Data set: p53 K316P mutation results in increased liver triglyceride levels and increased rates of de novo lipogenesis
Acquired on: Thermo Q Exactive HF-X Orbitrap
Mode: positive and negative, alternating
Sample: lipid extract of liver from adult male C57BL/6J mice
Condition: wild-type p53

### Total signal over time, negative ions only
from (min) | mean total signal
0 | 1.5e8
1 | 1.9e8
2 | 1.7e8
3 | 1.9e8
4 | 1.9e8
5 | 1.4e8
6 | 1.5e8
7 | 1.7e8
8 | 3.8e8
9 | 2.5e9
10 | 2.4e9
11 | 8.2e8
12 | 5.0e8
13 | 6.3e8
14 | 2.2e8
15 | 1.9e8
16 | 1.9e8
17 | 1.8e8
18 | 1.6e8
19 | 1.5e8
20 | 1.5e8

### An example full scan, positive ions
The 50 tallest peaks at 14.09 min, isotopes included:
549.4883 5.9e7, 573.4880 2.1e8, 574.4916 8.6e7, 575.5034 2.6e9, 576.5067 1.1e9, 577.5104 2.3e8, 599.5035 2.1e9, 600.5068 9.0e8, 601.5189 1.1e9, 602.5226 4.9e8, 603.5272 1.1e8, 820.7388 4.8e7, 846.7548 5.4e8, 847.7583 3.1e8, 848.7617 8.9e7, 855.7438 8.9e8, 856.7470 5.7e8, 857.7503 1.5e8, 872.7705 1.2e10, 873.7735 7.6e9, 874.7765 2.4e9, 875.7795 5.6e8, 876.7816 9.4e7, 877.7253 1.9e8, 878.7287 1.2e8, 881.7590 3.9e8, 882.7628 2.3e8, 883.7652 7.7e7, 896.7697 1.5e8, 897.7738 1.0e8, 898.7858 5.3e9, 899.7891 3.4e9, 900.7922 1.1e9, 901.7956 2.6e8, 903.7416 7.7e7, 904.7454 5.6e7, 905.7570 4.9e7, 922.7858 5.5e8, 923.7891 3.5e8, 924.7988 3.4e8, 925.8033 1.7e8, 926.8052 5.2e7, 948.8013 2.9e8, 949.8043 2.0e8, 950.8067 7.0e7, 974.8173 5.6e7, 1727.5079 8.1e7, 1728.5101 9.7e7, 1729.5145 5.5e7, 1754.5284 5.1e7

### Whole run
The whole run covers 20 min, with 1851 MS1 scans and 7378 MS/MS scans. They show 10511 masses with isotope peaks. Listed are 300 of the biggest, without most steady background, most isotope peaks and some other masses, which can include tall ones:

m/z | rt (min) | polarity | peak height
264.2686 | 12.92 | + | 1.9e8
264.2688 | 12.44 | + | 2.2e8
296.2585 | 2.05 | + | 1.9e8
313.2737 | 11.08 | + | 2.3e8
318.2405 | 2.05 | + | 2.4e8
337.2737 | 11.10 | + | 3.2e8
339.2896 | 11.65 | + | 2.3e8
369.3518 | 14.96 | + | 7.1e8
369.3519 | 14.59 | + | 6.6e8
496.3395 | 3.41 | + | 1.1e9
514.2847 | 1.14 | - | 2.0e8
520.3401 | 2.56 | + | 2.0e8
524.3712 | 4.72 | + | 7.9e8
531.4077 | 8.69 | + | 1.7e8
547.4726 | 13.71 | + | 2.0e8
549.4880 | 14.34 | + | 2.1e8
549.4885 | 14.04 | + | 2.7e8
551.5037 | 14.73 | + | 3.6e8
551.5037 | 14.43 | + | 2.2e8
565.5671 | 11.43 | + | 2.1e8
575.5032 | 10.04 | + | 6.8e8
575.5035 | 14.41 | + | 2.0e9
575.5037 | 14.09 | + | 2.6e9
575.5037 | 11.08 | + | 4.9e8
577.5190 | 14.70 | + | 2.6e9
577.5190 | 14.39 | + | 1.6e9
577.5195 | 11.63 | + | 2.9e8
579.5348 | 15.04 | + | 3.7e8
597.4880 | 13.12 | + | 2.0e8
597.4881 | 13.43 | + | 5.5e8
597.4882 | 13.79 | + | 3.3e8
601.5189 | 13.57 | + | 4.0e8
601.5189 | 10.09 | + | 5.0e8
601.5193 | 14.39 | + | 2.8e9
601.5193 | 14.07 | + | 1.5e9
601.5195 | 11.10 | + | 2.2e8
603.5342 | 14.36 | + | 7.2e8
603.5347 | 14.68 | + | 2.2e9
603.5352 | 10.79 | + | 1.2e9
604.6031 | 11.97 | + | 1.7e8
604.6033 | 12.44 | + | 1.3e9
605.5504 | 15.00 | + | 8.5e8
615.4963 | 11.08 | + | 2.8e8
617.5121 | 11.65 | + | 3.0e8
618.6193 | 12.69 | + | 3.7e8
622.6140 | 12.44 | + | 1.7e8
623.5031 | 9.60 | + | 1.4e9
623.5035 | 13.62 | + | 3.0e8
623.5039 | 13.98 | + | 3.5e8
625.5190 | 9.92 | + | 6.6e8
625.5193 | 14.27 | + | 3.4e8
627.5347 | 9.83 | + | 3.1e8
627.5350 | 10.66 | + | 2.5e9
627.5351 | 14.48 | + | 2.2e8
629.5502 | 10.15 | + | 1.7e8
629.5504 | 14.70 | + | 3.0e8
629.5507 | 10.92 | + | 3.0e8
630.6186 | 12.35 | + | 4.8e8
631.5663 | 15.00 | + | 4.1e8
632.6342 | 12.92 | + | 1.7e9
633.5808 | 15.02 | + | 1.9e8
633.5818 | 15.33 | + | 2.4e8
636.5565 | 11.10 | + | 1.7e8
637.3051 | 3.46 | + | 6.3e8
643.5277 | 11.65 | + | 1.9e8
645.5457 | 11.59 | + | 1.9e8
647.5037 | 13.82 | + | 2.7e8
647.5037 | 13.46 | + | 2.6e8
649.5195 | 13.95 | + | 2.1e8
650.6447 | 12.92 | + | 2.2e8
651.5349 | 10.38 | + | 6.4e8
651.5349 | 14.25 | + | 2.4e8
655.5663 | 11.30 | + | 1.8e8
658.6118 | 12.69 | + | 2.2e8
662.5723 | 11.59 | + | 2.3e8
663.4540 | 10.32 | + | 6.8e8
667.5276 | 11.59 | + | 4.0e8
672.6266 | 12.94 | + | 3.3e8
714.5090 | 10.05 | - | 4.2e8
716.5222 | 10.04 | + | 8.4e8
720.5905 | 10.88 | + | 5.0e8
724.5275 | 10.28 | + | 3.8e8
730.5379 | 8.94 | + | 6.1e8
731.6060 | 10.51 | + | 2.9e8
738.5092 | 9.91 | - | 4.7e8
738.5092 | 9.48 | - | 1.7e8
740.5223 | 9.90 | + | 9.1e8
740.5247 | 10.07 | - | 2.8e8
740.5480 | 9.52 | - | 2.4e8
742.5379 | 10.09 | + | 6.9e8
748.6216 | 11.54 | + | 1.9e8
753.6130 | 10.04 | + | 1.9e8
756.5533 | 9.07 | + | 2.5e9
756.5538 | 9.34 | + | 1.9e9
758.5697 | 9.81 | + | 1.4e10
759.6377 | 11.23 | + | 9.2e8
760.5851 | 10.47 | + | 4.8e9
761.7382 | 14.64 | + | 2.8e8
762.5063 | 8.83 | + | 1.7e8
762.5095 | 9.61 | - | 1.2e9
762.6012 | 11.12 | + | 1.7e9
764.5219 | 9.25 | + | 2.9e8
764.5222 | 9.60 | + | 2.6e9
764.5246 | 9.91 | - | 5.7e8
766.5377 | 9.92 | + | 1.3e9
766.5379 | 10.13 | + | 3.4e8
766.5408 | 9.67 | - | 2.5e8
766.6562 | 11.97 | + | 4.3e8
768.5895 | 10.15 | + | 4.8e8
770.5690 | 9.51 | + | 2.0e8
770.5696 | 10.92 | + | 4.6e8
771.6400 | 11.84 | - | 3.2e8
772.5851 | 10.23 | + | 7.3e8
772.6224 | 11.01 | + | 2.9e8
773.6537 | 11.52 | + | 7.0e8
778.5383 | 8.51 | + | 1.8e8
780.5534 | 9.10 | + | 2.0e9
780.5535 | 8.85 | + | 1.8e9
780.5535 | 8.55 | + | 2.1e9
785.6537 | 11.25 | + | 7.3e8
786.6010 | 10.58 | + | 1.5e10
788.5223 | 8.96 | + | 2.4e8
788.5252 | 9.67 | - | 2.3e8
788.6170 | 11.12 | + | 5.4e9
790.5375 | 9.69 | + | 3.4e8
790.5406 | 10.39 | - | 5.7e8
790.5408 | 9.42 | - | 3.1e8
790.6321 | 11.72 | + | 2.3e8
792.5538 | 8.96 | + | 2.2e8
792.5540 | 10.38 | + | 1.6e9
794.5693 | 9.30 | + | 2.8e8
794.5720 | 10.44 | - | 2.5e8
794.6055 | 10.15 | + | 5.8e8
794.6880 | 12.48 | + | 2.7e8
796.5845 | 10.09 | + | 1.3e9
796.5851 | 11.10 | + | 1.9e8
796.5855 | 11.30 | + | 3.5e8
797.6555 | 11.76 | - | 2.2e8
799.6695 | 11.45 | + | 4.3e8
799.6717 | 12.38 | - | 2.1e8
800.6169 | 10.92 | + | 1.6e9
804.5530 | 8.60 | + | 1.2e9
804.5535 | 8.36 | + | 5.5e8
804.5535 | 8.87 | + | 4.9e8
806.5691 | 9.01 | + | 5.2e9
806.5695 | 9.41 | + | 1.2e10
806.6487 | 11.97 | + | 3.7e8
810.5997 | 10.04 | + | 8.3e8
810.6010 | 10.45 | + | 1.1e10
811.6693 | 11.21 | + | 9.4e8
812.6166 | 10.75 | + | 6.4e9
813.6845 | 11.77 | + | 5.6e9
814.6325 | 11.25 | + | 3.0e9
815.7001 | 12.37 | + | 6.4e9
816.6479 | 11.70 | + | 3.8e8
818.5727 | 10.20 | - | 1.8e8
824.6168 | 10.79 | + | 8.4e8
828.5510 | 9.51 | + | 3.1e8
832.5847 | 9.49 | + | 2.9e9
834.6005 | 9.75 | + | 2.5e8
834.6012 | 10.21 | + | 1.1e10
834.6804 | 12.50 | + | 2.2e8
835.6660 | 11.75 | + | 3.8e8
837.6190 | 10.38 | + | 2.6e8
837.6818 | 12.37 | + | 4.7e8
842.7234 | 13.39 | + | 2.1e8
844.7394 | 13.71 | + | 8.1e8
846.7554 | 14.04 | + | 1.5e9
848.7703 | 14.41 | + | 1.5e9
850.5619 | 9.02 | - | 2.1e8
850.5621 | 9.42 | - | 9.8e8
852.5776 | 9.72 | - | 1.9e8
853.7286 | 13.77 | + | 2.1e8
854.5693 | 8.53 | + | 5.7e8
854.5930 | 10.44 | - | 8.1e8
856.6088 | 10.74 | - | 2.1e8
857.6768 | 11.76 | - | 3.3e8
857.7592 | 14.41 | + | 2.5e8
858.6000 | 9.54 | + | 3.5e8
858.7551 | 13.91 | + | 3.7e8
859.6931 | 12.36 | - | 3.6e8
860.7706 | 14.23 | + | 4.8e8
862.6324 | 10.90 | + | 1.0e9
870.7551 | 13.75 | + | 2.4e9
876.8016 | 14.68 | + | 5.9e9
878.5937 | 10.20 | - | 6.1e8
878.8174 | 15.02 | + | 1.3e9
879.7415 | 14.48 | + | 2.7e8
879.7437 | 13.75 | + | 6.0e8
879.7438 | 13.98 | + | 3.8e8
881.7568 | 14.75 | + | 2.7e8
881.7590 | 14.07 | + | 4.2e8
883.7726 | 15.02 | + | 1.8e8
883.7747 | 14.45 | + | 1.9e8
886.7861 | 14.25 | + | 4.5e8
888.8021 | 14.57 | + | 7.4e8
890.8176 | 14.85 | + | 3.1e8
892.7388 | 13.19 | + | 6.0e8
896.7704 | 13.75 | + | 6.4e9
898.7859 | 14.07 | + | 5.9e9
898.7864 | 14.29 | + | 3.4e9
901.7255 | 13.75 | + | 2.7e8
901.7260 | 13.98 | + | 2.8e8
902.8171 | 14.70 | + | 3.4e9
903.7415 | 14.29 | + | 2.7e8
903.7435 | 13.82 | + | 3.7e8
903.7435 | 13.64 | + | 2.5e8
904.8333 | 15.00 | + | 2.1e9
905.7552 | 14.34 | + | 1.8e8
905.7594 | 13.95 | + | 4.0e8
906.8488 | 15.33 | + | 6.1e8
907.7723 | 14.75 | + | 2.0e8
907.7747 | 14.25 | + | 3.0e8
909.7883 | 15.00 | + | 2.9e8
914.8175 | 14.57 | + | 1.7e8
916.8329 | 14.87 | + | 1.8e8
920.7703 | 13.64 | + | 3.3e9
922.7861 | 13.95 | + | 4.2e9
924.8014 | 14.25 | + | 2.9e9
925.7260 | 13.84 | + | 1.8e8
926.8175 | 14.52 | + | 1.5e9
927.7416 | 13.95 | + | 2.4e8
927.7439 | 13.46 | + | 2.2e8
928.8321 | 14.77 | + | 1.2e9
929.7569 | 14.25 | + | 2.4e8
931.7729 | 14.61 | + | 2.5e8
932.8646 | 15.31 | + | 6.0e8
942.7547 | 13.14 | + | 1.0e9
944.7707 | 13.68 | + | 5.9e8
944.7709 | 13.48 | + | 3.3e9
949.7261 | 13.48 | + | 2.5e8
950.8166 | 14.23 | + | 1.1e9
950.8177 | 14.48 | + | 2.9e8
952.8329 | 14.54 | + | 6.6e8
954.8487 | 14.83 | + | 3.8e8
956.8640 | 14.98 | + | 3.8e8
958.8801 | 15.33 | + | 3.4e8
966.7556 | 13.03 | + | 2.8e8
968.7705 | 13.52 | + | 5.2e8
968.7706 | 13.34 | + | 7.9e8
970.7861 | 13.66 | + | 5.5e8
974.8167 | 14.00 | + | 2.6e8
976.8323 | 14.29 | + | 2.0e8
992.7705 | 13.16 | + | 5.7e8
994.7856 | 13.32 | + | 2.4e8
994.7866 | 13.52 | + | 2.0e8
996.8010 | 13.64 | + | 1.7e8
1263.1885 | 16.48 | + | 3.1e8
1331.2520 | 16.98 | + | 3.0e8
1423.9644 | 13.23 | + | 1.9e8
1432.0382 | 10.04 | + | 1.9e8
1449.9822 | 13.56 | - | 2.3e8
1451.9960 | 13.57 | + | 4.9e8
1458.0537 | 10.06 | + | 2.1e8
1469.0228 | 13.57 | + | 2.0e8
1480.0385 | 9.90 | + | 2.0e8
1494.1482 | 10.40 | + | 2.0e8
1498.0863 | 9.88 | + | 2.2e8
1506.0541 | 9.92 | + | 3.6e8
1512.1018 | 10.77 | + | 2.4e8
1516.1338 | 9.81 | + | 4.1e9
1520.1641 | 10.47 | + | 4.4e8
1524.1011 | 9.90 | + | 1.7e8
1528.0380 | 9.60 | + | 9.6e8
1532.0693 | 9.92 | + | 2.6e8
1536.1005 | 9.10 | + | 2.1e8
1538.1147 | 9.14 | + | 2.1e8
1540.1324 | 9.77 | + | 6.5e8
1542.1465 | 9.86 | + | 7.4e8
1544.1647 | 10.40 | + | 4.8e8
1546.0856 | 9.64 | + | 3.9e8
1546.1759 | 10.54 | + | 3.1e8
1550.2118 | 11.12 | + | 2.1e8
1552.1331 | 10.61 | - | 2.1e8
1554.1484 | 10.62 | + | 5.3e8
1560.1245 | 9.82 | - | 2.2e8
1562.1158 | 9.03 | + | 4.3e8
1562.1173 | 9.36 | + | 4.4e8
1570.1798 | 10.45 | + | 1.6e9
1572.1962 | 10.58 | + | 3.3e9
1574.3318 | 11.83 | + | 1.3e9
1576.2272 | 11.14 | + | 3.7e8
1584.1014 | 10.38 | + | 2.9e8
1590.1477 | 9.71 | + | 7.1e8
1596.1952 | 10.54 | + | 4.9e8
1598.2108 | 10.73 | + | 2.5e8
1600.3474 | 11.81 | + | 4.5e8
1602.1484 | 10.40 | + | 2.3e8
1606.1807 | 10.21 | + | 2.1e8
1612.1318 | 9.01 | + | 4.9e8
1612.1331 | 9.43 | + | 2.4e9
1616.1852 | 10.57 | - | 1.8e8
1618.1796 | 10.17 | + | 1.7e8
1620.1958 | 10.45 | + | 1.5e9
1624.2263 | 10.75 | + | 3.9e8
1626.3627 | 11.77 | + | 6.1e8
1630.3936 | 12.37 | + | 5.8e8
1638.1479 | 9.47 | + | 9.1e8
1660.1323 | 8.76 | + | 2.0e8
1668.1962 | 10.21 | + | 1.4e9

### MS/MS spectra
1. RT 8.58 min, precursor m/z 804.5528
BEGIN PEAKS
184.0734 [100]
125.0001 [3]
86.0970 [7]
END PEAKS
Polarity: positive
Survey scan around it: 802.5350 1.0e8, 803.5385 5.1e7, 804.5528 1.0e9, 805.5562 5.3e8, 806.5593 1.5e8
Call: Fragments are those of a phosphatidylcholine. Mass fits PC 38:7, C46H78NO8P, as [M+H]+.
Peak formulas, by exact mass: m/z 184.0734 C5H15NO4P+ | m/z 86.0970 C5H12N+

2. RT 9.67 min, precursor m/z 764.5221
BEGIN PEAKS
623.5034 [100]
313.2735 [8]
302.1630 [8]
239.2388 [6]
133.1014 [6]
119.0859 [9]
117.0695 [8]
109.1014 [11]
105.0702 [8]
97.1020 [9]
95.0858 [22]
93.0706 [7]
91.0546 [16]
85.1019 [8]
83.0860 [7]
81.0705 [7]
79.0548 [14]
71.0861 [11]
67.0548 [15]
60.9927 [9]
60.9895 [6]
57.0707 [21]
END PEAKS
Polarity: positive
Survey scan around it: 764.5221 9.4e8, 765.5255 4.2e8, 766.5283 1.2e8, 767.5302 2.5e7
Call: phosphatidylethanolamine; PE 38:6; C43H74NO8P; [M+H]+.
Peak formulas, by exact mass: m/z 313.2735 C19H37O3+ | m/z 239.2388 C16H31O+ | m/z 133.1014 C10H13+ | m/z 119.0859 C9H11+ | m/z 117.0695 C9H9+ | m/z 109.1014 C8H13+ | m/z 105.0702 C8H9+ | m/z 97.1020 C7H13+ | m/z 95.0858 C7H11+ | m/z 93.0706 C7H9+ | m/z 91.0546 C7H7+ | m/z 85.1019 C6H13+ | m/z 83.0860 C6H11+ | m/z 81.0705 C6H9+ | m/z 79.0548 C6H7+ | m/z 71.0861 C5H11+ | m/z 67.0548 C5H7+ | m/z 60.9927 CHO3+ | m/z 57.0707 C4H9+

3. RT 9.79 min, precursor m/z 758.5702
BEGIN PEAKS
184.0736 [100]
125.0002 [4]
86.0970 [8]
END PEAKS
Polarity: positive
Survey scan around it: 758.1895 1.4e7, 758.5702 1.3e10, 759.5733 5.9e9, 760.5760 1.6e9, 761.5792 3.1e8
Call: Lipid PC 34:2 (C42H80NO8P, [M+H]+); chains and positions are not fixed.
Peak formulas, by exact mass: m/z 184.0736 C5H15NO4P+ | m/z 86.0970 C5H12N+

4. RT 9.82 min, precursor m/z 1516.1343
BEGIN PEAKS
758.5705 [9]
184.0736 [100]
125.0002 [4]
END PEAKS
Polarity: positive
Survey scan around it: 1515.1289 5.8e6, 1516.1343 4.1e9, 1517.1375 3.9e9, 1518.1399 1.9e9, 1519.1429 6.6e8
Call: Comes out with scan 3, and the two masses fit one molecule, C42H80NO8P, as [M+H]+ there and [2M+H]+ here. Probably PC 34:2, C42H80NO8P, as [2M+H]+. This ion alone may not settle the call.
Peak formulas, by exact mass: m/z 184.0736 C5H15NO4P+ | m/z 125.0002 C2H6O4P+

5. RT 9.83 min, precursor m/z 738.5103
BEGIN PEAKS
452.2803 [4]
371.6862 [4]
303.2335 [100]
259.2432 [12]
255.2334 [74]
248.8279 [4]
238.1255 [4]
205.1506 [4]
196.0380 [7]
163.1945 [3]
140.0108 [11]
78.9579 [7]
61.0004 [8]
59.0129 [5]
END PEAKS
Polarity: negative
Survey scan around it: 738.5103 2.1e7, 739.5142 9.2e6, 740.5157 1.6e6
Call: Lipid: PE 16:0_20:4 (C41H74NO8P, [M-H]-).
Peak formulas, by exact mass: m/z 452.2803 C21H43NO7P- | m/z 303.2335 C20H31O2- | m/z 259.2432 C19H31- | m/z 255.2334 C16H31O2- | m/z 196.0380 C5H11NO5P-

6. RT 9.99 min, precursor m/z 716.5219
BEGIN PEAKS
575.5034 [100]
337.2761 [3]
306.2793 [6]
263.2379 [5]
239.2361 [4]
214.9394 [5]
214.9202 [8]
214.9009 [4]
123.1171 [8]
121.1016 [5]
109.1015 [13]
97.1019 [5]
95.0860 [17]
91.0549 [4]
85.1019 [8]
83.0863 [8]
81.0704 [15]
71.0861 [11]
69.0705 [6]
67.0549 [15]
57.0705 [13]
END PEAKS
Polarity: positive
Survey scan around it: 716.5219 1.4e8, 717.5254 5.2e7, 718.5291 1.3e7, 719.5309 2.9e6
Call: Fragments are those of a phosphatidylethanolamine. Mass fits PE 34:2, C39H74NO8P, as [M+H]+.
Peak formulas, by exact mass: m/z 575.5034 C37H67O4+ | m/z 306.2793 C20H36NO+ | m/z 263.2379 C18H31O+ | m/z 123.1171 C9H15+ | m/z 121.1016 C9H13+ | m/z 109.1015 C8H13+ | m/z 97.1019 C7H13+ | m/z 95.0860 C7H11+ | m/z 85.1019 C6H13+ | m/z 83.0863 C6H11+ | m/z 81.0704 C6H9+ | m/z 71.0861 C5H11+ | m/z 69.0705 C5H9+ | m/z 67.0549 C5H7+ | m/z 57.0705 C4H9+

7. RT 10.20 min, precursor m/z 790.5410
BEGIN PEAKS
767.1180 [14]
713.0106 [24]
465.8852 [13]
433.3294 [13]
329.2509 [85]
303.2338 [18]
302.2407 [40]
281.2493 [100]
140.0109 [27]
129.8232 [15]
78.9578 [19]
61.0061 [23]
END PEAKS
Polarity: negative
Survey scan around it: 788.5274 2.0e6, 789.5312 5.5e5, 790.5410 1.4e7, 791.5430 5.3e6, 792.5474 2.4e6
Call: Lipid: PE 18:1_22:5 (C45H78NO8P, [M-H]-).
Peak formulas, by exact mass: m/z 329.2509 C22H33O2- | m/z 303.2338 C20H31O2- | m/z 281.2493 C18H33O2-

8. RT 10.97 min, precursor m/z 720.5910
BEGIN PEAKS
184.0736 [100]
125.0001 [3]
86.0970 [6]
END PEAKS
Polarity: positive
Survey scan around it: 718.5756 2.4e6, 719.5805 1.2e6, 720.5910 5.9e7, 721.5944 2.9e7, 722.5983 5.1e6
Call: [M+H]+ of PC O-32:0, C40H82NO7P (rule-based lipid annotation).
Peak formulas, by exact mass: m/z 184.0736 C5H15NO4P+ | m/z 86.0970 C5H12N+

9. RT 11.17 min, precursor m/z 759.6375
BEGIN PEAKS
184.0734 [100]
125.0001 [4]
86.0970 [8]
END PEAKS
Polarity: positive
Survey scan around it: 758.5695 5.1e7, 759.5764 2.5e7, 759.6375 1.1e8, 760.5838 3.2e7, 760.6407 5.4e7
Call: [M+H]+ of SM 38:1;O2, C43H87N2O6P (rule-based lipid annotation).
Peak formulas, by exact mass: m/z 184.0734 C5H15NO4P+ | m/z 86.0970 C5H12N+

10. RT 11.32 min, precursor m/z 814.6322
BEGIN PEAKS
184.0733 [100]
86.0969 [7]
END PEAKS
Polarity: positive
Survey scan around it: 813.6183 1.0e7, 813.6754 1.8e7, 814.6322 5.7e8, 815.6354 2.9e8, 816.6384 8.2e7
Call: phosphatidylcholine; PC 38:2; C46H88NO8P; [M+H]+. Sum composition; the individual chains are not resolved.
Peak formulas, by exact mass: m/z 184.0733 C5H15NO4P+ | m/z 86.0969 C5H12N+

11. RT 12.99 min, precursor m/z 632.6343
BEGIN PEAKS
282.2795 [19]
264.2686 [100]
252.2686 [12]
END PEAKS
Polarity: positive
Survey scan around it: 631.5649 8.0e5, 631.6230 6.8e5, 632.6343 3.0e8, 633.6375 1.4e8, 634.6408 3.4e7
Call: [M+H-H2O]+ of Cer 18:1;O2/24:0, C42H83NO3 (rule-based lipid annotation).
Peak formulas, by exact mass: m/z 282.2795 C18H36NO+ | m/z 264.2686 C18H34N+ | m/z 252.2686 C17H34N+

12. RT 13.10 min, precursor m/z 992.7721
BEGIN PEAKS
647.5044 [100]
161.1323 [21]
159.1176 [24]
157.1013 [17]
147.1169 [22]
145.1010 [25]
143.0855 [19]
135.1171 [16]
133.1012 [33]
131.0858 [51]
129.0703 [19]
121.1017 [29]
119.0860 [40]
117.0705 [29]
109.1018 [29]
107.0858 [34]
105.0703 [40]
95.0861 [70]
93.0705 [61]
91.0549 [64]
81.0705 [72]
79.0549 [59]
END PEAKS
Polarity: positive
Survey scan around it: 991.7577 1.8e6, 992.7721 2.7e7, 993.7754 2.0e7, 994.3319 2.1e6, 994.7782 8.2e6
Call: [M+NH4]+ of TG 62:14, C65H98O6 (rule-based lipid annotation).
Peak formulas, by exact mass: m/z 647.5044 C43H67O4+ | m/z 161.1323 C12H17+ | m/z 159.1176 C12H15+ | m/z 157.1013 C12H13+ | m/z 147.1169 C11H15+ | m/z 145.1010 C11H13+ | m/z 143.0855 C11H11+ | m/z 135.1171 C10H15+ | m/z 133.1012 C10H13+ | m/z 131.0858 C10H11+ | m/z 129.0703 C10H9+ | m/z 121.1017 C9H13+ | m/z 119.0860 C9H11+ | m/z 117.0705 C9H9+ | m/z 109.1018 C8H13+ | m/z 107.0858 C8H11+ | m/z 105.0703 C8H9+ | m/z 95.0861 C7H11+ | m/z 93.0705 C7H9+ | m/z 91.0549 C7H7+ | m/z 81.0705 C6H9+ | m/z 79.0549 C6H7+

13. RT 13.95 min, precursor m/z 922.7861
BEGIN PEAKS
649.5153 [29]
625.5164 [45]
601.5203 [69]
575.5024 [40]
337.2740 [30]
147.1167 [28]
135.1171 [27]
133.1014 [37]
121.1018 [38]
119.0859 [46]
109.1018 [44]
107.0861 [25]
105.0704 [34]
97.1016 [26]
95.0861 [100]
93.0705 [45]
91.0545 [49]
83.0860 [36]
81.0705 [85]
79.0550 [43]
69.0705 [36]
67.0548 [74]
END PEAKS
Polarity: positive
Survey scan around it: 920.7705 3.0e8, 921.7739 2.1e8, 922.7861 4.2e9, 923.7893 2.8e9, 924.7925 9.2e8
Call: triacylglycerol; TG 56:7; C59H100O6; [M+NH4]+.
Peak formulas, by exact mass: m/z 601.5203 C39H69O4+ | m/z 337.2740 C21H37O3+ | m/z 147.1167 C11H15+ | m/z 135.1171 C10H15+ | m/z 133.1014 C10H13+ | m/z 121.1018 C9H13+ | m/z 119.0859 C9H11+ | m/z 109.1018 C8H13+ | m/z 107.0861 C8H11+ | m/z 105.0704 C8H9+ | m/z 97.1016 C7H13+ | m/z 95.0861 C7H11+ | m/z 93.0705 C7H9+ | m/z 91.0545 C7H7+ | m/z 83.0860 C6H11+ | m/z 81.0705 C6H9+ | m/z 79.0550 C6H7+ | m/z 69.0705 C5H9+ | m/z 67.0548 C5H7+

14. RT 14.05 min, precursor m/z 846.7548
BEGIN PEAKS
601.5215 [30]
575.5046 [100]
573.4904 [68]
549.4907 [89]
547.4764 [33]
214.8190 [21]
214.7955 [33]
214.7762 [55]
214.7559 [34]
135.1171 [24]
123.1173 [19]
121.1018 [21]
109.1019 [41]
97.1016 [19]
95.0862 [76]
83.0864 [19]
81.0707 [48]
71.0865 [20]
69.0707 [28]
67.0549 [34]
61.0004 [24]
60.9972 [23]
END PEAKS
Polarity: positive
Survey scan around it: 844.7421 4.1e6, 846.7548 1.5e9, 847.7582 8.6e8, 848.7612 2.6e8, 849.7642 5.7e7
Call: [M+NH4]+ of TG 50:3, C53H96O6 (rule-based lipid annotation).
Peak formulas, by exact mass: m/z 601.5215 C39H69O4+ | m/z 575.5046 C37H67O4+ | m/z 573.4904 C37H65O4+ | m/z 549.4907 C35H65O4+ | m/z 547.4764 C35H63O4+ | m/z 135.1171 C10H15+ | m/z 123.1173 C9H15+ | m/z 121.1018 C9H13+ | m/z 109.1019 C8H13+ | m/z 97.1016 C7H13+ | m/z 95.0862 C7H11+ | m/z 83.0864 C6H11+ | m/z 81.0707 C6H9+ | m/z 71.0865 C5H11+ | m/z 69.0707 C5H9+ | m/z 67.0549 C5H7+

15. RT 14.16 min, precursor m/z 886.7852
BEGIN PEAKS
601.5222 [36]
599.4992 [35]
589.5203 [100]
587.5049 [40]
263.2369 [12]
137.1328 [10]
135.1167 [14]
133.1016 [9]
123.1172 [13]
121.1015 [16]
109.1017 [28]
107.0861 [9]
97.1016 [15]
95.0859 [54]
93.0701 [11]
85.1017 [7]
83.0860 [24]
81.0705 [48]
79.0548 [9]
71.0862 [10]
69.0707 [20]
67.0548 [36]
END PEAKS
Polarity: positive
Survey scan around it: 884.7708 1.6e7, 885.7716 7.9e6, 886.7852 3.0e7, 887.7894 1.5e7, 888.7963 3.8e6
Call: Level 3: TG 53:4 | C56H100O6 | [M+NH4]+.
Peak formulas, by exact mass: m/z 601.5222 C39H69O4+ | m/z 589.5203 C38H69O4+ | m/z 587.5049 C38H67O4+ | m/z 263.2369 C18H31O+ | m/z 137.1328 C10H17+ | m/z 135.1167 C10H15+ | m/z 133.1016 C10H13+ | m/z 123.1172 C9H15+ | m/z 121.1015 C9H13+ | m/z 109.1017 C8H13+ | m/z 107.0861 C8H11+ | m/z 97.1016 C7H13+ | m/z 95.0859 C7H11+ | m/z 93.0701 C7H9+ | m/z 85.1017 C6H13+ | m/z 83.0860 C6H11+ | m/z 81.0705 C6H9+ | m/z 79.0548 C6H7+ | m/z 71.0862 C5H11+ | m/z 69.0707 C5H9+ | m/z 67.0548 C5H7+

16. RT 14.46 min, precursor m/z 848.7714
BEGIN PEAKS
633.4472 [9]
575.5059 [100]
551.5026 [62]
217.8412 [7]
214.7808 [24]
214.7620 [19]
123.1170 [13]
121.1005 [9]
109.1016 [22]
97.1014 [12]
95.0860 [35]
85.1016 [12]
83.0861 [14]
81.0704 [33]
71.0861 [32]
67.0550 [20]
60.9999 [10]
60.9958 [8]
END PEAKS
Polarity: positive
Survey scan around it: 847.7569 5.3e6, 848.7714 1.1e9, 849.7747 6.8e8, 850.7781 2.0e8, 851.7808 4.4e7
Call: Level 3: TG 50:2 | C53H98O6 | [M+NH4]+.
Peak formulas, by exact mass: m/z 575.5059 C37H67O4+ | m/z 123.1170 C9H15+ | m/z 109.1016 C8H13+ | m/z 97.1014 C7H13+ | m/z 95.0860 C7H11+ | m/z 85.1016 C6H13+ | m/z 83.0861 C6H11+ | m/z 81.0704 C6H9+ | m/z 71.0861 C5H11+ | m/z 67.0550 C5H7+

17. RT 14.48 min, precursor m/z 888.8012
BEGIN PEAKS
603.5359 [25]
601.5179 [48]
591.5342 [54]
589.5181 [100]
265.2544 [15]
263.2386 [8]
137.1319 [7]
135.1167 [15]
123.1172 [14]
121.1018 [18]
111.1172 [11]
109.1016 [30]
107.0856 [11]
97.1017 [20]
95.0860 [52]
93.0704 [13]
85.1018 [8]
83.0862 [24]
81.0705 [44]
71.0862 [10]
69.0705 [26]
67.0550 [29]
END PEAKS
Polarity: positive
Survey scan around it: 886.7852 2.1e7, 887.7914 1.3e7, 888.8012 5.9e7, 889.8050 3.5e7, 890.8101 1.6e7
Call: Lipid: TG 53:3 (C56H102O6, [M+NH4]+). Sum composition; the individual chains are not resolved.
Peak formulas, by exact mass: m/z 603.5359 C39H71O4+ | m/z 591.5342 C38H71O4+ | m/z 265.2544 C18H33O+ | m/z 263.2386 C18H31O+ | m/z 135.1167 C10H15+ | m/z 123.1172 C9H15+ | m/z 121.1018 C9H13+ | m/z 111.1172 C8H15+ | m/z 109.1016 C8H13+ | m/z 107.0856 C8H11+ | m/z 97.1017 C7H13+ | m/z 95.0860 C7H11+ | m/z 93.0704 C7H9+ | m/z 85.1018 C6H13+ | m/z 83.0862 C6H11+ | m/z 81.0705 C6H9+ | m/z 71.0862 C5H11+ | m/z 69.0705 C5H9+ | m/z 67.0550 C5H7+

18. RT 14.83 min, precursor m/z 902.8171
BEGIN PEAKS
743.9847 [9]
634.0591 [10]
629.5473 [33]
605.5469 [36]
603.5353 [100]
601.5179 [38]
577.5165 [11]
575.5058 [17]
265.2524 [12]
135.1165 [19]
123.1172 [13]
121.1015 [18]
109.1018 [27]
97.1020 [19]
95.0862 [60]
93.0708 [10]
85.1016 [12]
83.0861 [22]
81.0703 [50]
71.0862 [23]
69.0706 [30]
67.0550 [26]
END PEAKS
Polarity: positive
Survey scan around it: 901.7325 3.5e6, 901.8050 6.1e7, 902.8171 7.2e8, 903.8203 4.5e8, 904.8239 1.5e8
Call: [M+NH4]+ of TG 54:3, C57H104O6 (rule-based lipid annotation).
Peak formulas, by exact mass: m/z 603.5353 C39H71O4+ | m/z 575.5058 C37H67O4+ | m/z 265.2524 C18H33O+ | m/z 135.1165 C10H15+ | m/z 123.1172 C9H15+ | m/z 121.1015 C9H13+ | m/z 109.1018 C8H13+ | m/z 97.1020 C7H13+ | m/z 95.0862 C7H11+ | m/z 93.0708 C7H9+ | m/z 85.1016 C6H13+ | m/z 83.0861 C6H11+ | m/z 81.0703 C6H9+ | m/z 71.0862 C5H11+ | m/z 69.0706 C5H9+ | m/z 67.0550 C5H7+

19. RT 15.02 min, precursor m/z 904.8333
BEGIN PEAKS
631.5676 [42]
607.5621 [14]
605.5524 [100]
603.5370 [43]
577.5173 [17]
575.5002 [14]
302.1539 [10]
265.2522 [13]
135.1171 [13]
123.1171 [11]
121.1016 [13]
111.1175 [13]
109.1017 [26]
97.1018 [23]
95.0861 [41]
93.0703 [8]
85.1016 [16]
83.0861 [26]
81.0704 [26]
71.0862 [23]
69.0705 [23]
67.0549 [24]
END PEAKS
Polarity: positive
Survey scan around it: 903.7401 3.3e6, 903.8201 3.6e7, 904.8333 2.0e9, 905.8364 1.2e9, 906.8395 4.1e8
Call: Level 3: TG 54:2 | C57H106O6 | [M+NH4]+.
Peak formulas, by exact mass: m/z 631.5676 C41H75O4+ | m/z 605.5524 C39H73O4+ | m/z 603.5370 C39H71O4+ | m/z 135.1171 C10H15+ | m/z 123.1171 C9H15+ | m/z 121.1016 C9H13+ | m/z 111.1175 C8H15+ | m/z 109.1017 C8H13+ | m/z 97.1018 C7H13+ | m/z 95.0861 C7H11+ | m/z 93.0703 C7H9+ | m/z 85.1016 C6H13+ | m/z 83.0861 C6H11+ | m/z 81.0704 C6H9+ | m/z 71.0862 C5H11+ | m/z 69.0705 C5H9+ | m/z 67.0549 C5H7+

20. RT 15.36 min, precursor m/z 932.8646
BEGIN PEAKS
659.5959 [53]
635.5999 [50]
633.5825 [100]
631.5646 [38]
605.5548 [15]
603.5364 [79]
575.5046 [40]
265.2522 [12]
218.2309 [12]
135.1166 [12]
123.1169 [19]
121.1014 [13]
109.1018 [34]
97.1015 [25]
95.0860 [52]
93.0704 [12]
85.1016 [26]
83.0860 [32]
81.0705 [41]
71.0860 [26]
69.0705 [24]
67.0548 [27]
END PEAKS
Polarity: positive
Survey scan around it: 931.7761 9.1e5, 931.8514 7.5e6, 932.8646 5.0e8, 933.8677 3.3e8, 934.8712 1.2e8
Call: Lipid: TG 56:2 (C59H110O6, [M+NH4]+).
Peak formulas, by exact mass: m/z 635.5999 C41H79O4+ | m/z 633.5825 C41H77O4+ | m/z 605.5548 C39H73O4+ | m/z 603.5364 C39H71O4+ | m/z 575.5046 C37H67O4+ | m/z 135.1166 C10H15+ | m/z 123.1169 C9H15+ | m/z 121.1014 C9H13+ | m/z 109.1018 C8H13+ | m/z 97.1015 C7H13+ | m/z 95.0860 C7H11+ | m/z 93.0704 C7H9+ | m/z 85.1016 C6H13+ | m/z 83.0860 C6H11+ | m/z 81.0705 C6H9+ | m/z 71.0860 C5H11+ | m/z 69.0705 C5H9+ | m/z 67.0548 C5H7+

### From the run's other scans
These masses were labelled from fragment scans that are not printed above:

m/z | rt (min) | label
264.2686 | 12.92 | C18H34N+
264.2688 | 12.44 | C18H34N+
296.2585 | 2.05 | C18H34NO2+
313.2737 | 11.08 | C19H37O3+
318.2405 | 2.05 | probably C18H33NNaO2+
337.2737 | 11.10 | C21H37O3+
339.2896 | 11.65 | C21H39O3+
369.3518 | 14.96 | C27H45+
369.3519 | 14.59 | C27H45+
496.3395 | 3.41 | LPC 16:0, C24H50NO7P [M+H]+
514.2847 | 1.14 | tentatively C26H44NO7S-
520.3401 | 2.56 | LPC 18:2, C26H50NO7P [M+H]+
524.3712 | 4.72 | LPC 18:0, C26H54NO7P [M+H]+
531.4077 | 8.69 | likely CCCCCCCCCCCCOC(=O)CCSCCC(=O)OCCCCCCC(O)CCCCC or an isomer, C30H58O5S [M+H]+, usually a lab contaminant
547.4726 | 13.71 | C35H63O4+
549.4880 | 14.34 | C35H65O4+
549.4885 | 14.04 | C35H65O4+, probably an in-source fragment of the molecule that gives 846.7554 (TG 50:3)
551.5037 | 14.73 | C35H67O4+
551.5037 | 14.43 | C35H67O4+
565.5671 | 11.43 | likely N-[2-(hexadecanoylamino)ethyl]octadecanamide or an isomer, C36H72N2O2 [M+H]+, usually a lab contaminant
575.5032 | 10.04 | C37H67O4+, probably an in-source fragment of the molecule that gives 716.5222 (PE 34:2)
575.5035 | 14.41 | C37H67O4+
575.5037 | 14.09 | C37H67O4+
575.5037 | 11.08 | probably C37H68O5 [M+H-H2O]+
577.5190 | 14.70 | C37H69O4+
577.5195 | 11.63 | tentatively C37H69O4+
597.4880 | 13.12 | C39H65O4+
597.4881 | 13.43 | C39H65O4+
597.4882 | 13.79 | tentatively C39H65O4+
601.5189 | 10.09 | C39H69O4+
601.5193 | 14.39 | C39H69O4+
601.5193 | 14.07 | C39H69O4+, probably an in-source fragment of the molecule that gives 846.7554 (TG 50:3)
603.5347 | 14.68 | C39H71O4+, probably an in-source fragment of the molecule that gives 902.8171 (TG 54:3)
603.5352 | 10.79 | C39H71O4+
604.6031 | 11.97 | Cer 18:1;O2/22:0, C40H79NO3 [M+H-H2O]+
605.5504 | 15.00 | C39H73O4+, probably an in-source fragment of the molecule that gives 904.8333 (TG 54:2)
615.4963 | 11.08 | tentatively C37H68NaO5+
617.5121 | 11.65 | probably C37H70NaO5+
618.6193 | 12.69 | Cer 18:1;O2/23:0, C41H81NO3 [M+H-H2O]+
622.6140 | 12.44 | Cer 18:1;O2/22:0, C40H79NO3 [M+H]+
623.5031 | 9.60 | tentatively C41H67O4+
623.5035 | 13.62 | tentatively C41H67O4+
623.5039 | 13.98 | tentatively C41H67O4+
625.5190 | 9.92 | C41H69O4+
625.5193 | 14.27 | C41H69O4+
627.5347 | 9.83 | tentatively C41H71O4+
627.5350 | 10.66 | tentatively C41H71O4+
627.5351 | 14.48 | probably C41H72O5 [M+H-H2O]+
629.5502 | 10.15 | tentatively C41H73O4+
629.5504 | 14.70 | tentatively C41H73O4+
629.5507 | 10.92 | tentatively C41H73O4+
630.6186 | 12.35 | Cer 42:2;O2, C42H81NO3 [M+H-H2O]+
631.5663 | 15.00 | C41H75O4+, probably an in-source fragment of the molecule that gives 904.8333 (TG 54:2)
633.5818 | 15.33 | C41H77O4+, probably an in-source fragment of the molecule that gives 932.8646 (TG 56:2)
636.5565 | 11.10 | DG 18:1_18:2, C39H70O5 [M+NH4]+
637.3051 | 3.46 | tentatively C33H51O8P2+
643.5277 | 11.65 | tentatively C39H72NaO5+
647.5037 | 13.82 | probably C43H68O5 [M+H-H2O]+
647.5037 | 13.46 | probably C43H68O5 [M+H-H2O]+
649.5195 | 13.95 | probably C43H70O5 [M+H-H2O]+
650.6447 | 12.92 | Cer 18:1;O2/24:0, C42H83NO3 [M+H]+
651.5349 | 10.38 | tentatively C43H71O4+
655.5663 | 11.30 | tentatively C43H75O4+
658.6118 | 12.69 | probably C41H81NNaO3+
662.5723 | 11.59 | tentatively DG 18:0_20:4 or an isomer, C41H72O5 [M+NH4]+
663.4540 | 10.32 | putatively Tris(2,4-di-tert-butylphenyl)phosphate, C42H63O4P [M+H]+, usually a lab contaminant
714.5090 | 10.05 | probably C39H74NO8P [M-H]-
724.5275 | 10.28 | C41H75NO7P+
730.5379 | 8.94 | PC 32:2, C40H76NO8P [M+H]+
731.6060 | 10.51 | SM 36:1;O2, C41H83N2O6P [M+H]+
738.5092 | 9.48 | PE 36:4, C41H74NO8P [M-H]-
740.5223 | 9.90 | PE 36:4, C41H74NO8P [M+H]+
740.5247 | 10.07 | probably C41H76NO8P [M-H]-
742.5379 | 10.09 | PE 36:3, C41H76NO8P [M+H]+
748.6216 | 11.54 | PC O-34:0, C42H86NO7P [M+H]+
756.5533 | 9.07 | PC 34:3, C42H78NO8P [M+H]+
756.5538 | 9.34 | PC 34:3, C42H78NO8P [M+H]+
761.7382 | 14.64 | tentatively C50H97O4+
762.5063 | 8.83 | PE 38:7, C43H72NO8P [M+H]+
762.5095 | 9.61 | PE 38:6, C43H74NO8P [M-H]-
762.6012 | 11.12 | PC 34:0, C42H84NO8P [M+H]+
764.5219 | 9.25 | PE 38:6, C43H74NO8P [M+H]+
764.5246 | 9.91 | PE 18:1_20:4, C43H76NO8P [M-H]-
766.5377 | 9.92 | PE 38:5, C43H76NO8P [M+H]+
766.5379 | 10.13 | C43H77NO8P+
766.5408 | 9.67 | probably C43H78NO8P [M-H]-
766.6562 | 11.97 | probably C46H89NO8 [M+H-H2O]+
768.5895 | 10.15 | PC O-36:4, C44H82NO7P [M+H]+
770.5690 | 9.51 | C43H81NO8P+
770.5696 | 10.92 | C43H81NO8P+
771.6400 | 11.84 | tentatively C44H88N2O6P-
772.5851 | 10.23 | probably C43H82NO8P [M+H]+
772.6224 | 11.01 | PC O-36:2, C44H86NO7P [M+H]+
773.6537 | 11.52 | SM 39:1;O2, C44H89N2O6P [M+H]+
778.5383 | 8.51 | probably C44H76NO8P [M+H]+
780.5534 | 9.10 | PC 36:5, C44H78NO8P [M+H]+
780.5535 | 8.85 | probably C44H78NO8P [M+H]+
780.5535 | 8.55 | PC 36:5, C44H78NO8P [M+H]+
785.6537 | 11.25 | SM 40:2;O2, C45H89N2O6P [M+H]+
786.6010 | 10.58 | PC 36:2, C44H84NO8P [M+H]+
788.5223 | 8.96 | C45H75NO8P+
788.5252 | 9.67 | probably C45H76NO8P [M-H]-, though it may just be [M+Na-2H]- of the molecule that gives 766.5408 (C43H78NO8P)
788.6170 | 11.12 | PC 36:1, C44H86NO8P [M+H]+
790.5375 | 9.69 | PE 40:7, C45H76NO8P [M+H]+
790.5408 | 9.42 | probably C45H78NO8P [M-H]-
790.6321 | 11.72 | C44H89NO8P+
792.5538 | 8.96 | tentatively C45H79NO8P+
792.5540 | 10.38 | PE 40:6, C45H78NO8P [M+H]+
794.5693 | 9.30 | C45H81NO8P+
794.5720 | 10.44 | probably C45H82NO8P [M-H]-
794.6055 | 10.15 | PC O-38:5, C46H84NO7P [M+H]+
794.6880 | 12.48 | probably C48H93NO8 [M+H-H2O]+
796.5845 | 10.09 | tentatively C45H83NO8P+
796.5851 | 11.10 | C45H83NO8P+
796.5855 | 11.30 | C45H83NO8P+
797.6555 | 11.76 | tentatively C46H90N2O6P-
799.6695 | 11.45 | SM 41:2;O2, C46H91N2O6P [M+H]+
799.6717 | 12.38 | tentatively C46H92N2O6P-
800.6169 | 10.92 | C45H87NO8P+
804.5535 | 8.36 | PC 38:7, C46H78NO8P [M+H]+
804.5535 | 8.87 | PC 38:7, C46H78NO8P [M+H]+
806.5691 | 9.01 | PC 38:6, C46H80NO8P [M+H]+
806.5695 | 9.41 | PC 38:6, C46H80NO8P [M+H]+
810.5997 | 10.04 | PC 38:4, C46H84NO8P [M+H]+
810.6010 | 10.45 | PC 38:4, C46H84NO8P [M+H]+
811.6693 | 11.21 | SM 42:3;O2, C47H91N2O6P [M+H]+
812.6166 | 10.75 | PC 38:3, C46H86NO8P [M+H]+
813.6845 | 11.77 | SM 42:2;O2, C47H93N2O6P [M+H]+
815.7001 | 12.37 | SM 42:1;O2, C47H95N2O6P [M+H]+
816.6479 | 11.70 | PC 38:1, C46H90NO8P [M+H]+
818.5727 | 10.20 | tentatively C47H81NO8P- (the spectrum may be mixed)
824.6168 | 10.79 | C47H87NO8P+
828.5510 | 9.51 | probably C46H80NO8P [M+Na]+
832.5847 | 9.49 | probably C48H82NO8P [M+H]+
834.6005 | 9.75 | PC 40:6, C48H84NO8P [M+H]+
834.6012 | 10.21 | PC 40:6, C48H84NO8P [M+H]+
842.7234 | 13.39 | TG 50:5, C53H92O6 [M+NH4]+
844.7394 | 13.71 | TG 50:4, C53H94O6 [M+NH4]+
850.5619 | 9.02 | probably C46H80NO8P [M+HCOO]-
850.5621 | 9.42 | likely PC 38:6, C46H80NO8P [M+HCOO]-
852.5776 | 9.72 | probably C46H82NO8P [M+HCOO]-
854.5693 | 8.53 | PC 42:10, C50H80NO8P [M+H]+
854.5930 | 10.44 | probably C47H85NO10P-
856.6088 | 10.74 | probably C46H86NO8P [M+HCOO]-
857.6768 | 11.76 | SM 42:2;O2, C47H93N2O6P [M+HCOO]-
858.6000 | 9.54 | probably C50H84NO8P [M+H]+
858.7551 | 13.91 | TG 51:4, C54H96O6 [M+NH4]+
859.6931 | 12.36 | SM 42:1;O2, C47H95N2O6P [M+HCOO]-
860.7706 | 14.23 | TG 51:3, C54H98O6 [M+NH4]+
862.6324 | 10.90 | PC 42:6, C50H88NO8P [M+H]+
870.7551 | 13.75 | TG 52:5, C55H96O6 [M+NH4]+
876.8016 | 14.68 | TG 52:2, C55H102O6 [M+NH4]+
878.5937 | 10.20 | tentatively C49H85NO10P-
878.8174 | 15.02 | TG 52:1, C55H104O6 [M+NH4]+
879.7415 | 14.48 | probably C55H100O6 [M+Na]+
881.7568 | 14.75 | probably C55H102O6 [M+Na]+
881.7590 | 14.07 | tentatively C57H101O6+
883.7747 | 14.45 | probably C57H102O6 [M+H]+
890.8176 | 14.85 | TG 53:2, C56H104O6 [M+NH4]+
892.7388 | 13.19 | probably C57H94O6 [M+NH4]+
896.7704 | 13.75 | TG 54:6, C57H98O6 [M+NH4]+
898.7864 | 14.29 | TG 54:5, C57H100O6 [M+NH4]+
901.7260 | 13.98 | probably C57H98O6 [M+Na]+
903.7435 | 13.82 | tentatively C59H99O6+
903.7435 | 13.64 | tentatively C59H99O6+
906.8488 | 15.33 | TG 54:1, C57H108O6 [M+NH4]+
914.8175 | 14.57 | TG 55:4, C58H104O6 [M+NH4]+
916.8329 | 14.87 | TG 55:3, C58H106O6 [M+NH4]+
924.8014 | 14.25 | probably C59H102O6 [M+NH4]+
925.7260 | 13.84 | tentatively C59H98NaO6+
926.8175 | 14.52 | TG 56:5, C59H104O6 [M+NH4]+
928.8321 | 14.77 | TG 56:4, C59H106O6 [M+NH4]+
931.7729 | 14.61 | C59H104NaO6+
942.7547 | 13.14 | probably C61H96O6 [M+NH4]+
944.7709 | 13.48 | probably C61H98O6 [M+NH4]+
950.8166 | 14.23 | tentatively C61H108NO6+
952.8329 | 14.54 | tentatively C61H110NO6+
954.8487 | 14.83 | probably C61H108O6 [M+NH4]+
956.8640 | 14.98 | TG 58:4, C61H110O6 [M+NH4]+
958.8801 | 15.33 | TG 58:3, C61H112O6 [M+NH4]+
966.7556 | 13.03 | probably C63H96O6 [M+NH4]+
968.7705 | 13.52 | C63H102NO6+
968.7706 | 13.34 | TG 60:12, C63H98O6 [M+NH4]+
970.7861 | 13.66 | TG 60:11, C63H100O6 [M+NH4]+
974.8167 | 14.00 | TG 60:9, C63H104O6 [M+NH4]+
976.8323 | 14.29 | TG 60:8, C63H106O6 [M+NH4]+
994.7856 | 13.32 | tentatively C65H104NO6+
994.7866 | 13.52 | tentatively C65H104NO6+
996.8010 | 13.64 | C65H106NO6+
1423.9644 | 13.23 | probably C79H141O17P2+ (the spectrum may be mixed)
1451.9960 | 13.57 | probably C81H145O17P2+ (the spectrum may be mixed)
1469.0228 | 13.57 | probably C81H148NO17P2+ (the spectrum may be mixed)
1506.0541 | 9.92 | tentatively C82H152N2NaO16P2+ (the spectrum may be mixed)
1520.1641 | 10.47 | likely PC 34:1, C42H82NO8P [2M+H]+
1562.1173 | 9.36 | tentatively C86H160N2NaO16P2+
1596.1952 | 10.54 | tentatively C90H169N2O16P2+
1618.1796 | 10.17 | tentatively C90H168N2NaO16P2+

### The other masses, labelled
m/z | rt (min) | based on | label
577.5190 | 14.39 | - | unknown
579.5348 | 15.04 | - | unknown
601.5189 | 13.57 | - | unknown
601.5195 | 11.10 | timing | probably [M+H-H2O]+ of the molecule that gives 636.5565 (DG 18:1_18:2)
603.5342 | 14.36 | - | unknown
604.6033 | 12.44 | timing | probably [M+H-H2O]+ of the molecule that gives 622.6140 (Cer 18:1;O2/22:0)
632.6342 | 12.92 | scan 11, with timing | probably [M+H-H2O]+ of the molecule that gives 650.6447 (Cer 18:1;O2/24:0)
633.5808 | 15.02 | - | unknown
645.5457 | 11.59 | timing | probably [M+H]+ of the molecule that gives 662.5723 (tentatively DG 18:0_20:4 or an isomer)
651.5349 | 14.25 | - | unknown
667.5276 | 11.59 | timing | probably [M+Na]+ of the molecule that gives 662.5723 (tentatively DG 18:0_20:4 or an isomer)
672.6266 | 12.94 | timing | probably [M+Na]+ of the molecule that gives 650.6447 (Cer 18:1;O2/24:0)
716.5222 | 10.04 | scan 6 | PE 34:2, C39H74NO8P [M+H]+
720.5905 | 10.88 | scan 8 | PC O-32:0, C40H82NO7P [M+H]+
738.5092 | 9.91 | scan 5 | PE 16:0_20:4, C41H74NO8P [M-H]-
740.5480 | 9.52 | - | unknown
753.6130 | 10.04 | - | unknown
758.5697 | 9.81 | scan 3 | PC 34:2, C42H80NO8P [M+H]+
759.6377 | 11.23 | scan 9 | SM 38:1;O2, C43H87N2O6P [M+H]+
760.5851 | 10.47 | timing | probably [M+H]+ of the molecule that gives 1520.1641 (likely PC 34:1)
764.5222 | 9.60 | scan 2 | PE 38:6, C43H74NO8P [M+H]+
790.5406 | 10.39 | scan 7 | PE 18:1_22:5, C45H78NO8P [M-H]-
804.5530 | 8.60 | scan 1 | PC 38:7, C46H78NO8P [M+H]+
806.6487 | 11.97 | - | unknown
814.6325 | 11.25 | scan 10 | PC 38:2, C46H88NO8P [M+H]+
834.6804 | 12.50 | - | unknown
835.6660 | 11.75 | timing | probably [M+Na]+ of the molecule that gives 813.6845 (SM 42:2;O2)
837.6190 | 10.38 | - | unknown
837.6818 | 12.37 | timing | probably [M+Na]+ of the molecule that gives 815.7001 (SM 42:1;O2)
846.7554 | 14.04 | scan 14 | TG 50:3, C53H96O6 [M+NH4]+
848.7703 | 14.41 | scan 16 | TG 50:2, C53H98O6 [M+NH4]+
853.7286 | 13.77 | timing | probably [M+H]+ of the molecule that gives 870.7551 (TG 52:5)
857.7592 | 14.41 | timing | probably [M+H]+ of the molecule that gives 879.7415 (C55H100O6)
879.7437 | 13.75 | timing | probably [M+H]+ of the molecule that gives 896.7704 (TG 54:6)
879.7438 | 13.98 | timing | probably [M+H]+ of the molecule that gives 901.7260 (C57H98O6)
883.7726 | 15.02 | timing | probably [M+Na]+ of the molecule that gives 878.8174 (TG 52:1)
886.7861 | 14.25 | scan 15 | TG 53:4, C56H100O6 [M+NH4]+
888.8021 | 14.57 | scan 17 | TG 53:3, C56H102O6 [M+NH4]+
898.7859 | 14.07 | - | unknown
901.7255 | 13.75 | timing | probably [M+Na]+ of the molecule that gives 896.7704 (TG 54:6)
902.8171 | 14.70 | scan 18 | TG 54:3, C57H104O6 [M+NH4]+
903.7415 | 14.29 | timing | probably [M+Na]+ of the molecule that gives 898.7864 (TG 54:5)
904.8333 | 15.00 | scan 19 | TG 54:2, C57H106O6 [M+NH4]+
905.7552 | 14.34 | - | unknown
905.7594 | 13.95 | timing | probably [M+H]+ of the molecule that gives 922.7861 (TG 56:7)
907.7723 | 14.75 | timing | probably [M+Na]+ of the molecule that gives 902.8171 (TG 54:3)
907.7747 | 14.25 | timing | probably [M+H]+ of the molecule that gives 924.8014 (C59H102O6)
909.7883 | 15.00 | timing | probably [M+Na]+ of the molecule that gives 904.8333 (TG 54:2)
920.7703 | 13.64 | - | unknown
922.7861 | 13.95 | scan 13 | TG 56:7, C59H100O6 [M+NH4]+
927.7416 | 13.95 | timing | probably [M+Na]+ of the molecule that gives 922.7861 (TG 56:7)
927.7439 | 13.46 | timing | probably [M+H]+ of the molecule that gives 944.7709 (C61H98O6)
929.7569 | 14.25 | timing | probably [M+Na]+ of the molecule that gives 924.8014 (C59H102O6)
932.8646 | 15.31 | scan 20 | TG 56:2, C59H110O6 [M+NH4]+
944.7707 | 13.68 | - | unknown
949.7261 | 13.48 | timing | probably [M+Na]+ of the molecule that gives 944.7709 (C61H98O6)
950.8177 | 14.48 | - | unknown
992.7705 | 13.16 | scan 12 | TG 62:14, C65H98O6 [M+NH4]+
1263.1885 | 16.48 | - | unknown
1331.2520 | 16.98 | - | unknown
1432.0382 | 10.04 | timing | probably [2M+H]+ of the molecule that gives 716.5222 (PE 34:2)
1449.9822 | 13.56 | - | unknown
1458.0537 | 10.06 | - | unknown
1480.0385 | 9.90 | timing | probably [2M+H]+ of the molecule that gives 740.5223 (PE 36:4)
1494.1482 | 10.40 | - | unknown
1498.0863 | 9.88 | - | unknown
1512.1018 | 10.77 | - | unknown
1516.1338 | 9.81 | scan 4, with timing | probably [2M+H]+ of the molecule that gives 758.5697 (PC 34:2)
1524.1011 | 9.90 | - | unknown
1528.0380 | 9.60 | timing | probably [2M+H]+ of the molecule that gives 764.5222 (PE 38:6)
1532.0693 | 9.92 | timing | probably [2M+H]+ of the molecule that gives 766.5377 (PE 38:5)
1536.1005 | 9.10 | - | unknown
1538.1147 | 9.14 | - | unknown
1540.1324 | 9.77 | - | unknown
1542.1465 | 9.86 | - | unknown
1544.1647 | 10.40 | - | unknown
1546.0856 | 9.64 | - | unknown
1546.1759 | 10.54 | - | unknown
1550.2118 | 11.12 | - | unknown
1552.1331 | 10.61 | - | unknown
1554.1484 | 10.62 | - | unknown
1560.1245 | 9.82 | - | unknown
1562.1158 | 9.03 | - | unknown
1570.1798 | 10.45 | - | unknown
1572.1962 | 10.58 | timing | probably [2M+H]+ of the molecule that gives 786.6010 (PC 36:2)
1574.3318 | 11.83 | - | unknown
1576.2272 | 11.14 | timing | probably [2M+H]+ of the molecule that gives 788.6170 (PC 36:1)
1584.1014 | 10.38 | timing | probably [2M+H]+ of the molecule that gives 792.5540 (PE 40:6)
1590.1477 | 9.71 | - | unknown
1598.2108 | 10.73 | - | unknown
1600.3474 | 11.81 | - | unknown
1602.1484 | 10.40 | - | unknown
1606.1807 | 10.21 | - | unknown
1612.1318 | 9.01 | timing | probably [2M+H]+ of the molecule that gives 806.5691 (PC 38:6)
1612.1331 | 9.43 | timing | probably [2M+H]+ of the molecule that gives 806.5695 (PC 38:6)
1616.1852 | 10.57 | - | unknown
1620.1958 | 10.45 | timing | probably [2M+H]+ of the molecule that gives 810.6010 (PC 38:4)
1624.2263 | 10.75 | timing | probably [2M+H]+ of the molecule that gives 812.6166 (PC 38:3)
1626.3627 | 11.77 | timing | probably [2M+H]+ of the molecule that gives 813.6845 (SM 42:2;O2)
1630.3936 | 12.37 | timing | probably [2M+H]+ of the molecule that gives 815.7001 (SM 42:1;O2)
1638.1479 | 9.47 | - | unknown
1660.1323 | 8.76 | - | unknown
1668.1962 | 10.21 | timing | probably [2M+H]+ of the molecule that gives 834.6012 (PC 40:6)

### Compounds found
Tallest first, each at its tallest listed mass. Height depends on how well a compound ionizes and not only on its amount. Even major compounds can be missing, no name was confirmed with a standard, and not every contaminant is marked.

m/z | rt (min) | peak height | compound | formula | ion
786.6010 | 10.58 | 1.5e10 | PC 36:2 | C44H84NO8P | [M+H]+
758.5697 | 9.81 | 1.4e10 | PC 34:2 | C42H80NO8P | [M+H]+
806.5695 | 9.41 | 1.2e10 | PC 38:6 | C46H80NO8P | [M+H]+
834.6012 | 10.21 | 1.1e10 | PC 40:6 | C48H84NO8P | [M+H]+
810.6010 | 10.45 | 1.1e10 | PC 38:4 | C46H84NO8P | [M+H]+
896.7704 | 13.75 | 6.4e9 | TG 54:6 | C57H98O6 | [M+NH4]+
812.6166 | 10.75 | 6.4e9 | PC 38:3 | C46H86NO8P | [M+H]+
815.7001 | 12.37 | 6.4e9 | SM 42:1;O2 | C47H95N2O6P | [M+H]+
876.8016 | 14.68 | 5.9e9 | TG 52:2 | C55H102O6 | [M+NH4]+
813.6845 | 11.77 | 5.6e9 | SM 42:2;O2 | C47H93N2O6P | [M+H]+
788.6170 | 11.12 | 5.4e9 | PC 36:1 | C44H86NO8P | [M+H]+
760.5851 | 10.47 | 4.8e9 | likely PC 34:1 | C42H82NO8P | probably [M+H]+
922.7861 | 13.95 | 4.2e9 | TG 56:7 | C59H100O6 | [M+NH4]+
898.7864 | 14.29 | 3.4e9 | TG 54:5 | C57H100O6 | [M+NH4]+
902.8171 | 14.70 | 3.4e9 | TG 54:3 | C57H104O6 | [M+NH4]+
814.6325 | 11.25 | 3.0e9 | PC 38:2 | C46H88NO8P | [M+H]+
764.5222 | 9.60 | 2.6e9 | PE 38:6 | C43H74NO8P | [M+H]+
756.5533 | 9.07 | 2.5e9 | PC 34:3 | C42H78NO8P | [M+H]+
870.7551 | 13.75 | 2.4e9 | TG 52:5 | C55H96O6 | [M+NH4]+
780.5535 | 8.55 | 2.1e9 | PC 36:5 | C44H78NO8P | [M+H]+
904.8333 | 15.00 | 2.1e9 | TG 54:2 | C57H106O6 | [M+NH4]+
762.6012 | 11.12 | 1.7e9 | PC 34:0 | C42H84NO8P | [M+H]+
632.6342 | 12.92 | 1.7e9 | Cer 18:1;O2/24:0 | C42H83NO3 | probably [M+H-H2O]+
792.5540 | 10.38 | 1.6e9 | PE 40:6 | C45H78NO8P | [M+H]+
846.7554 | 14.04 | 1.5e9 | TG 50:3 | C53H96O6 | [M+NH4]+
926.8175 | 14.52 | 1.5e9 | TG 56:5 | C59H104O6 | [M+NH4]+
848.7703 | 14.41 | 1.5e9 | TG 50:2 | C53H98O6 | [M+NH4]+
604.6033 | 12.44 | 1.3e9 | Cer 18:1;O2/22:0 | C40H79NO3 | probably [M+H-H2O]+
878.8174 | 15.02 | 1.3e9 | TG 52:1 | C55H104O6 | [M+NH4]+
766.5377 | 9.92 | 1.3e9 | PE 38:5 | C43H76NO8P | [M+H]+
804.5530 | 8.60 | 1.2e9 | PC 38:7 | C46H78NO8P | [M+H]+
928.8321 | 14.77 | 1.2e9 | TG 56:4 | C59H106O6 | [M+NH4]+
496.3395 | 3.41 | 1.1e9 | LPC 16:0 | C24H50NO7P | [M+H]+
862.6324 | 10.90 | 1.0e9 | PC 42:6 | C50H88NO8P | [M+H]+
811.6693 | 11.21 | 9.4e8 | SM 42:3;O2 | C47H91N2O6P | [M+H]+
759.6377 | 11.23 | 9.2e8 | SM 38:1;O2 | C43H87N2O6P | [M+H]+
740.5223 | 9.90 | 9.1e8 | PE 36:4 | C41H74NO8P | [M+H]+
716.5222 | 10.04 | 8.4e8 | PE 34:2 | C39H74NO8P | [M+H]+
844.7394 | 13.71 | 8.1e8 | TG 50:4 | C53H94O6 | [M+NH4]+
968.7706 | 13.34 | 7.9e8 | TG 60:12 | C63H98O6 | [M+NH4]+
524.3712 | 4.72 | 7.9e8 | LPC 18:0 | C26H54NO7P | [M+H]+
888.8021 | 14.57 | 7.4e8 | TG 53:3 | C56H102O6 | [M+NH4]+
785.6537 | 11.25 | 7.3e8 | SM 40:2;O2 | C45H89N2O6P | [M+H]+
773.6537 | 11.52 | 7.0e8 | SM 39:1;O2 | C44H89N2O6P | [M+H]+
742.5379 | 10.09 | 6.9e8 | PE 36:3 | C41H76NO8P | [M+H]+
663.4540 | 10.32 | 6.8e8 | putatively Tris(2,4-di-tert-butylphenyl)phosphate, usually a lab contaminant | C42H63O4P | [M+H]+
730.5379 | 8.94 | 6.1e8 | PC 32:2 | C40H76NO8P | [M+H]+
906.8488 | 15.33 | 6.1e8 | TG 54:1 | C57H108O6 | [M+NH4]+
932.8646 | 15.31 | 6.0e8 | TG 56:2 | C59H110O6 | [M+NH4]+
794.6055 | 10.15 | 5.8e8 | PC O-38:5 | C46H84NO7P | [M+H]+
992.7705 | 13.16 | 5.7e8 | TG 62:14 | C65H98O6 | [M+NH4]+
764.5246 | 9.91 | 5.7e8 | PE 18:1_20:4 | C43H76NO8P | [M-H]-
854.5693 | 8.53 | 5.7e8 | PC 42:10 | C50H80NO8P | [M+H]+
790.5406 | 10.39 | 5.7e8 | PE 18:1_22:5 | C45H78NO8P | [M-H]-
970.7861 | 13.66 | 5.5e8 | TG 60:11 | C63H100O6 | [M+NH4]+
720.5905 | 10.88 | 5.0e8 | PC O-32:0 | C40H82NO7P | [M+H]+
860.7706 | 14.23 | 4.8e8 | TG 51:3 | C54H98O6 | [M+NH4]+
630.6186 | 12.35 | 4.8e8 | Cer 42:2;O2 | C42H81NO3 | [M+H-H2O]+
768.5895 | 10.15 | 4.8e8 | PC O-36:4 | C44H82NO7P | [M+H]+
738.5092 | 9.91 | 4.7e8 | PE 16:0_20:4 | C41H74NO8P | [M-H]-
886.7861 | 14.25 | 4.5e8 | TG 53:4 | C56H100O6 | [M+NH4]+
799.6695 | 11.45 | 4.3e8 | SM 41:2;O2 | C46H91N2O6P | [M+H]+
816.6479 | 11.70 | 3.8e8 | PC 38:1 | C46H90NO8P | [M+H]+
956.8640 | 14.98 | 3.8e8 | TG 58:4 | C61H110O6 | [M+NH4]+
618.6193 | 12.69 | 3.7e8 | Cer 18:1;O2/23:0 | C41H81NO3 | [M+H-H2O]+